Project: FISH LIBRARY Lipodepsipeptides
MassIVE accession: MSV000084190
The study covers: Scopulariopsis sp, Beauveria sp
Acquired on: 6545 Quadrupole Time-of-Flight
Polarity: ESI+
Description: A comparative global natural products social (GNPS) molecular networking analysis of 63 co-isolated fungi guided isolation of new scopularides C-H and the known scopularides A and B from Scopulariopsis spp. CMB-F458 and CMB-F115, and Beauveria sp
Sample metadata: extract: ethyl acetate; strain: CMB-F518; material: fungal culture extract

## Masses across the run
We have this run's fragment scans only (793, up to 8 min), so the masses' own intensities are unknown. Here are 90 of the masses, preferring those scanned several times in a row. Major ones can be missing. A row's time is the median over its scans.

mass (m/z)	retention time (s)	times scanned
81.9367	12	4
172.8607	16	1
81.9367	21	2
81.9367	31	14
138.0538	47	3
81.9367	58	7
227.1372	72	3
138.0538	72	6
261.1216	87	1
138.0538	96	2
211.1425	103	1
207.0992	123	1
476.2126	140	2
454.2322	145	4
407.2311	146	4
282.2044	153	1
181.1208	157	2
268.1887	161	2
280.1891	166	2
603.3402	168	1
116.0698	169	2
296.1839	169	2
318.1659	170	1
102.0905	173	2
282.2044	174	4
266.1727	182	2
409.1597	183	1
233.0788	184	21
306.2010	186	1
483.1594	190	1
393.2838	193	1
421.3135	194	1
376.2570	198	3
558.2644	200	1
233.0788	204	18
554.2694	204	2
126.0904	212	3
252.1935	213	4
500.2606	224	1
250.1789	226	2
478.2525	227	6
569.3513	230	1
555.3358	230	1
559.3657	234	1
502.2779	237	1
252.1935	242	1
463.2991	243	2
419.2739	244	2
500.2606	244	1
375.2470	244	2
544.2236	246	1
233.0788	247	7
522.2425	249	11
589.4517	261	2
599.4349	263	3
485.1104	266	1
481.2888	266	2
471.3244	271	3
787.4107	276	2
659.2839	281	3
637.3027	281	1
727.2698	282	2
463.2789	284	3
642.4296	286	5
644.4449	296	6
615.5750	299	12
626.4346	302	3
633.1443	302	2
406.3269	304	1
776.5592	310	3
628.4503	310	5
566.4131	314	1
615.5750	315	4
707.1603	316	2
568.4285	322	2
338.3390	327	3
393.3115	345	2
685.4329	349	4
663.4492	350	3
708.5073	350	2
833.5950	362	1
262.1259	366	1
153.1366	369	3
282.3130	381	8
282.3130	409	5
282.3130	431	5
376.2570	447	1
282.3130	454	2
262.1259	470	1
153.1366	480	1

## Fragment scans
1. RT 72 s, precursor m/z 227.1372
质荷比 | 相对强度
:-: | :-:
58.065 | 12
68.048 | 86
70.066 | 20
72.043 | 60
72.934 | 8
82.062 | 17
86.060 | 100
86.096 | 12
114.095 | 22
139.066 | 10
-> Level 3: C11H18N2O3 | [M+H]+ | cyclo(L-Leu-L-4-Hyp) or isomer | O=C1C(CC(C)C)NC(=O)C2CC(O)CN12. Compound class: Organic acids and derivatives / Carboxylic acids and derivatives.
Fragment ions:
- 58.065 C3H8N+
- 68.048 C4H6N+
- 70.066 C4H8N+
- 72.043 C3H6NO+
- 86.060 C4H8NO+
- 86.096 C5H12N+

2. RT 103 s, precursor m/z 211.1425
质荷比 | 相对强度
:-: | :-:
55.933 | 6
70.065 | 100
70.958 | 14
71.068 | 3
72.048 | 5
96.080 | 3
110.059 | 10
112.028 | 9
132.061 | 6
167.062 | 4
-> Tentatively Cyclo(proline-leucine), CC(C)CC1NC(=O)C2CCCN2C1=O or a related isomer (C11H18N2O2, [M+H]+). Confidence 0.61. Class: Carboxylic acids and derivatives.
Fragment ions:
- 70.065 C4H8N+
- 110.059 C6H8NO+

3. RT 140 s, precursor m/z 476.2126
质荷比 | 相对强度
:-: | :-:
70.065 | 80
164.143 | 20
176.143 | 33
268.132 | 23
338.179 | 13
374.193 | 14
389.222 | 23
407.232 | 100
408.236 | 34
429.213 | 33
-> Ion C25H31N3NaO5+, likely [M+Na]+ of C25H31N3O5; structure open. Confidence 0.72.
Fragment ions:
- 70.065 C4H8N+
- 164.143 C11H18N+
- 176.143 C12H18N+
- 407.232 C25H31N2O3+
Candidates for C25H31N3O5 [M+Na]+, with the chance of each:
- Citrinalin B, CC1(C)CC(=O)c2c(ccc3c2NC(=O)C32CC3([N+](=O)[O-])CN4CCCC4CC3C2(C)C)O1 (0.48)
- Cycloexpansamine B, CC1(C)CC(=O)c2c(O)ccc3c2N1C(=O)C31CC2([N+](=O)[O-])CN3CCCC3CC2C1(C)C (0.11)
- not listed (0.41)

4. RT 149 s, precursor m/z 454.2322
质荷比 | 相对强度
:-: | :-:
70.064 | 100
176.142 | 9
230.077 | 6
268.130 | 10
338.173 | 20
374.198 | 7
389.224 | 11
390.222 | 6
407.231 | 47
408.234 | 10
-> Elutes with scan 3, and together they fit one molecule, C25H31N3O5, as [M+Na]+ there and [M+H]+ here. That would make the ion C25H32N3O5+.
Fragment ions:
- 70.064 C4H8N+
- 176.142 C12H18N+
- 230.077 C8H12N3O5+
Candidates for C25H31N3O5 [M+H]+, with the chance of each:
- Citrinalin B, CC1(C)CC(=O)c2c(ccc3c2NC(=O)C32CC3([N+](=O)[O-])CN4CCCC4CC3C2(C)C)O1 (0.49)
- Cycloexpansamine B, CC1(C)CC(=O)c2c(O)ccc3c2N1C(=O)C31CC2([N+](=O)[O-])CN3CCCC3CC2C1(C)C (0.23)
- not listed (0.28)

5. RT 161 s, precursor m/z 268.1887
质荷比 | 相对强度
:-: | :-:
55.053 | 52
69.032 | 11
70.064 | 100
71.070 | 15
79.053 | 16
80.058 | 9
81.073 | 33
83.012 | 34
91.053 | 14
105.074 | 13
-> Ion C15H26NO3+, likely [M+H]+ of C15H25NO3; structure open. Confidence 0.98.
Fragment ions:
- 55.053 C4H7+
- 69.032 C4H5O+
- 70.064 C4H8N+
- 79.053 C6H7+
- 83.012 C4H3O2+
- 91.053 C7H7+

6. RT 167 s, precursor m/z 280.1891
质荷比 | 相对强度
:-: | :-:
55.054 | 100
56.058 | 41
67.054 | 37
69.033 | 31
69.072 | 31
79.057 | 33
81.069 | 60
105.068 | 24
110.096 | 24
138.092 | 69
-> Ion C16H26NO3+, likely [M+H]+ of C16H25NO3; structure open. Confidence 0.84.
Fragment ions:
- 55.054 C4H7+
- 67.054 C5H7+
- 69.033 C4H5O+
- 81.069 C6H9+
- 105.068 C8H9+
- 110.096 C7H12N+
- 138.092 C8H12NO+

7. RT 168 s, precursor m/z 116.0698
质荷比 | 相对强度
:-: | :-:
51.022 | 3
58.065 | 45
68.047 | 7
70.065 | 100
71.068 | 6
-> Likely Proline, O=C(O)C1CCCN1 (C5H9NO2, [M+H]+). Confidence 0.90. Class: Carboxylic acids and derivatives.
Fragment ions:
- 58.065 C3H8N+
- 68.047 C4H6N+
- 70.065 C4H8N+ pyrrolinium (proline/pyrrolidine immonium)
Candidates for C5H9NO2 [M+H]+, with the chance of each:
- Proline, O=C(O)C1CCCN1 (0.90)
- not listed (0.10)

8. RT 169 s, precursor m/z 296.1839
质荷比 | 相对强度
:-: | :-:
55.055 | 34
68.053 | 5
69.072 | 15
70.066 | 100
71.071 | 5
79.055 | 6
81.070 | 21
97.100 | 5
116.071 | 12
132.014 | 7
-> Ion C16H26NO4+, likely [M+H]+ of C16H25NO4; structure open. Confidence 0.94. Class: Carboxylic acids and derivatives.
Fragment ions:
- 55.055 C4H7+
- 69.072 C5H9+
- 70.066 C4H8N+
- 79.055 C6H7+
- 81.070 C6H9+
- 97.100 C7H13+
- 116.071 C5H10NO2+

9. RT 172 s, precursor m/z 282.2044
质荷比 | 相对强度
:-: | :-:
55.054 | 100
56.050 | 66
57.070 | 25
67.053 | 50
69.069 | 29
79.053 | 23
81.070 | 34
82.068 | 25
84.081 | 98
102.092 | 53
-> [M+H]+ of 1-[2-(hydroxymethyl)pyrrolidin-1-yl]-2-methyldec-8-ene-1,3-dione (C16H27NO3); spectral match. CC=CCCCCC(=O)C(C)C(=O)N1CCCC1CO Stereochemistry is not determined. (Pyrrolidines).
Fragment ions:
- 55.054 C4H7+ (*CC=CC)
- 56.050 C3H6N+
- 57.070 C4H9+ (*CC=CC)
- 67.053 C5H7+
- 69.069 C5H9+ (*CCC=CC)
- 79.053 C6H7+
- 81.070 C6H9+
- 84.081 C5H10N+
- 102.092 C5H12NO+ (*N1CCCC1CO)

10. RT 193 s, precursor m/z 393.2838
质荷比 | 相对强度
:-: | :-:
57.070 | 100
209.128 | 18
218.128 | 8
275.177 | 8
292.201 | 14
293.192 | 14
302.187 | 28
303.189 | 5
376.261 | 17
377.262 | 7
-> Likely CC(C)(C)C(=O)Nc1cc(NC(=O)C(C)(C)C)cc(NC(=O)C(C)(C)C)c1 (C21H33N3O3, [M+NH4]+). Confidence 0.70.
Fragment ions:
- 57.070 C4H9+ (*C(C)(C)C)
- 209.128 C11H17N2O2+
- 218.128 C12H16N3O+
- 275.177 C16H23N2O2+ (*c1cc(NC(=O)C(C)(C)C)cc(NC(=O)C(C)(C)C)c1)
- 292.201 C16H26N3O2+ (*Nc1cc(NC(=O)C(C)(C)C)cc(NC(=O)C(C)(C)C)c1)
- 376.261 C21H34N3O3+
Candidates for C21H33N3O3 [M+NH4]+, with the chance of each:
- CC(C)(C)C(=O)Nc1cc(NC(=O)C(C)(C)C)cc(NC(=O)C(C)(C)C)c1 (0.70)
- CC(C)(C)C(=O)Nc1cccc(NC(=O)C(C)(C)C)c1NC(=O)C(C)(C)C (0.04)
- not listed (0.26)

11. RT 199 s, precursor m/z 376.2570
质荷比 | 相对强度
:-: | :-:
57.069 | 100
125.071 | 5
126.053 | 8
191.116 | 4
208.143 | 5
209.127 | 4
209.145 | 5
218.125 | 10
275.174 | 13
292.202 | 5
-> Appears at about the same time as scan 10, and together they fit one molecule, C21H33N3O3, as [M+NH4]+ there and [M+H]+ here. That would make the ion C21H34N3O3+.
Fragment ions:
- 57.069 C4H9+
- 125.071 C6H9N2O+
- 126.053 C6H8NO2+
- 208.143 C11H18N3O+
- 275.174 C16H23N2O2+
Candidates for C21H33N3O3 [M+H]+, with the chance of each:
- CC(C)(C)C(=O)Nc1cc(NC(=O)C(C)(C)C)cc(NC(=O)C(C)(C)C)c1 (0.27)
- not listed (0.73)

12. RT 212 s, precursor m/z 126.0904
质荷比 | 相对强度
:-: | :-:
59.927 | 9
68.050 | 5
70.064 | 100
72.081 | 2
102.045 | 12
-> Ion C7H12NO+, likely [M+H]+ of C7H11NO; structure open. Confidence 0.97.
Fragment ions:
- 68.050 C4H6N+
- 70.064 C4H8N+
Candidates for C7H11NO [M+H]+, with the chance of each:
- 2-Ethyl-4,5-dimethyloxazole, CCc1nc(C)c(C)o1 (0.38)
- 2-pyrrolidin-2-ylprop-2-enal, C=C(C=O)C1CCCN1 (0.03)
- CCCc1nc(C)co1 (0.03)
- not listed (0.56)

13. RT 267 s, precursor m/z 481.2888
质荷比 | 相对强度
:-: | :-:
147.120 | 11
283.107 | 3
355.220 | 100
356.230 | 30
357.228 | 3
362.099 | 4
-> Ion C28H42NaO5+, likely [M+Na]+ of C28H42O5; structure open. Confidence 0.78.
Fragment ions:
- 355.220 C21H32NaO3+

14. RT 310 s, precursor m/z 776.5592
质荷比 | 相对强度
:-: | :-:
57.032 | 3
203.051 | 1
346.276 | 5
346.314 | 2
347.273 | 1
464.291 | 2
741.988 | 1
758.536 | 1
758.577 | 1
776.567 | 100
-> Tentatively the lipid HexCer 37:3;O3 (C43H79NO9, [M+Na]+). Confidence 0.58.
Fragment ions:
- 57.032 C3H5O+
- 203.051 C6H12NaO6+
- 346.276 C22H36NO2+
- 464.291 C24H43NNaO6+
- 776.567 C43H79NNaO9+ precursor

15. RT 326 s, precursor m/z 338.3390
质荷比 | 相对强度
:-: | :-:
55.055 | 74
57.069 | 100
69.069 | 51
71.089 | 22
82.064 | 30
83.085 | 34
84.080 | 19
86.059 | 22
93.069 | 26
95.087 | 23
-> Ion C22H44NO+, likely [M+H]+ of C22H43NO; structure open. Confidence 0.78.
Fragment ions:
- 55.055 C4H7+
- 57.069 C4H9+
- 69.069 C5H9+
- 82.064 C5H8N+
- 83.085 C6H11+
- 84.080 C5H10N+
- 86.059 C4H8NO+
- 93.069 C7H9+
- 95.087 C7H11+

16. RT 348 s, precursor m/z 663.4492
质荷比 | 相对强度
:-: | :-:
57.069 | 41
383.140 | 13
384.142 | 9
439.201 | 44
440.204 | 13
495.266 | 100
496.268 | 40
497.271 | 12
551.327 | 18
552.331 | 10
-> Level 3: C42H63O4P | [M+H]+ | Tris(2,4-di-tert-butylphenyl)phosphate or isomer | CC(C)(C)c1ccc(OP(=O)(Oc2ccc(C(C)(C)C)cc2C(C)(C)C)Oc2ccc(C(C)(C)C)cc2C(C)(C)C)c(C(C)(C)C)c1. Compound class: Organic phosphoric acids and derivatives.
Fragment ions:
- 383.140 C22H24O4P+
- 439.201 C26H32O4P+
- 495.266 C30H40O4P+
- 551.327 C34H48O4P+

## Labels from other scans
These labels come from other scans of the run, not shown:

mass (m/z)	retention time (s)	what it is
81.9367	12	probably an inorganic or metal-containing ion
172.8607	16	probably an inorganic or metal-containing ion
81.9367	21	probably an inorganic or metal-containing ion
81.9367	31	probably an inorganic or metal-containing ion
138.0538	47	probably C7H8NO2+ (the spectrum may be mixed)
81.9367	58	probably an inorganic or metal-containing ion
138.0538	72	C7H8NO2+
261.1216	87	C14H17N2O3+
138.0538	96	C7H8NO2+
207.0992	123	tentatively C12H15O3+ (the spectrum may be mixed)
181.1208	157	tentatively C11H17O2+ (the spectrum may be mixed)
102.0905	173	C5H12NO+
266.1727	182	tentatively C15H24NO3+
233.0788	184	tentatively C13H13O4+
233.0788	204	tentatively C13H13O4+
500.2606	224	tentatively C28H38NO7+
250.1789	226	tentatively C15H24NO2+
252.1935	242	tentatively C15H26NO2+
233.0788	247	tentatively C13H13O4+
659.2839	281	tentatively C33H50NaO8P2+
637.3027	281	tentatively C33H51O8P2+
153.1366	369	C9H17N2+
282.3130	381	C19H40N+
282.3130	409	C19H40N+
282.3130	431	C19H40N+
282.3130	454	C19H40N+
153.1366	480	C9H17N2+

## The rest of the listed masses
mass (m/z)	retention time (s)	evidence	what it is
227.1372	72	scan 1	tentatively cyclo(L-Leu-L-4-Hyp) or an isomer, C11H18N2O3 [M+H]+
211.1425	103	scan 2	tentatively Cyclo(proline-leucine) or an isomer, C11H18N2O2 [M+H]+
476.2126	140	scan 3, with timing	probably [M+Na]+ of the molecule that gives 454.2322 (C25H31N3O5)
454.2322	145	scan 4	probably C25H31N3O5 [M+H]+
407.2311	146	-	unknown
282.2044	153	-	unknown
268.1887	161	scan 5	probably C15H25NO3 [M+H]+
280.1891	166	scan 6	probably C16H25NO3 [M+H]+
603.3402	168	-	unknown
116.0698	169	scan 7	likely Proline, C5H9NO2 [M+H]+
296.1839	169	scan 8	probably C16H25NO4 [M+H]+
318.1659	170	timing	probably [M+Na]+ of the molecule that gives 296.1839 (C16H25NO4)
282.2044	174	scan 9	putatively 1-[2-(hydroxymethyl)pyrrolidin-1-yl]-2-methyldec-8-ene-1,3-dione, C16H27NO3 [M+H]+
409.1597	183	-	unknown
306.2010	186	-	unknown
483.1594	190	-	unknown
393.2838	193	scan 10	likely CC(C)(C)C(=O)Nc1cc(NC(=O)C(C)(C)C)cc(NC(=O)C(C)(C)C)c1, C21H33N3O3 [M+NH4]+, usually a lab contaminant
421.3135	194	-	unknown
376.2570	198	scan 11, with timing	probably [M+H]+ of the molecule that gives 393.2838 (C21H33N3O3), usually a lab contaminant
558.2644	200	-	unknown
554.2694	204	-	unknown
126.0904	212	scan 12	probably C7H11NO [M+H]+
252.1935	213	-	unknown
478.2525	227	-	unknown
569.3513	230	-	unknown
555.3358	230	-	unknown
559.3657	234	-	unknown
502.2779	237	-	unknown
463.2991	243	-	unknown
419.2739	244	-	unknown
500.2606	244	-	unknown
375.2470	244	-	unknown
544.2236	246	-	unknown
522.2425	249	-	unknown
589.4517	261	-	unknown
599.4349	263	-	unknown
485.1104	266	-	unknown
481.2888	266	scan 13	probably C28H42O5 [M+Na]+
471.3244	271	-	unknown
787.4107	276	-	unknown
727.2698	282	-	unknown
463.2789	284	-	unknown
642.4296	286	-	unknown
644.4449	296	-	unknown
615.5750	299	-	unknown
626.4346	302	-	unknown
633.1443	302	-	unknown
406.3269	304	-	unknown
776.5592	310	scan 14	tentatively HexCer 37:3;O3, C43H79NO9 [M+Na]+
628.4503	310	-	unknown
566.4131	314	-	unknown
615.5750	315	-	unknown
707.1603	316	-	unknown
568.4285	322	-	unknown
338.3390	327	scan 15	probably C22H43NO [M+H]+
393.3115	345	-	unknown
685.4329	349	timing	probably [M+Na]+ of the molecule that gives 663.4492 (tentatively Tris(2,4-di-tert-butylphenyl)phosphate or an isomer), usually a lab contaminant
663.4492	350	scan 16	tentatively Tris(2,4-di-tert-butylphenyl)phosphate or an isomer, C42H63O4P [M+H]+, usually a lab contaminant
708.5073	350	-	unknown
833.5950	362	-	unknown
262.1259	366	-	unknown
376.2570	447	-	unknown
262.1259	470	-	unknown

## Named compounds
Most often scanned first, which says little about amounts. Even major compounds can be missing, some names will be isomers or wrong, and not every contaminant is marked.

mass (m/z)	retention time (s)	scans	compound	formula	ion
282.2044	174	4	putatively 1-[2-(hydroxymethyl)pyrrolidin-1-yl]-2-methyldec-8-ene-1,3-dione	C16H27NO3	[M+H]+
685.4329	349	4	tentatively Tris(2,4-di-tert-butylphenyl)phosphate or an isomer, usually a lab contaminant	C42H63O4P	probably [M+Na]+
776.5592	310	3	tentatively HexCer 37:3;O3	C43H79NO9	[M+Na]+
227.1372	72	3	tentatively cyclo(L-Leu-L-4-Hyp) or an isomer	C11H18N2O3	[M+H]+
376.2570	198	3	likely CC(C)(C)C(=O)Nc1cc(NC(=O)C(C)(C)C)cc(NC(=O)C(C)(C)C)c1, usually a lab contaminant	C21H33N3O3	probably [M+H]+
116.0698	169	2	likely Proline	C5H9NO2	[M+H]+
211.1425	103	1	tentatively Cyclo(proline-leucine) or an isomer	C11H18N2O2	[M+H]+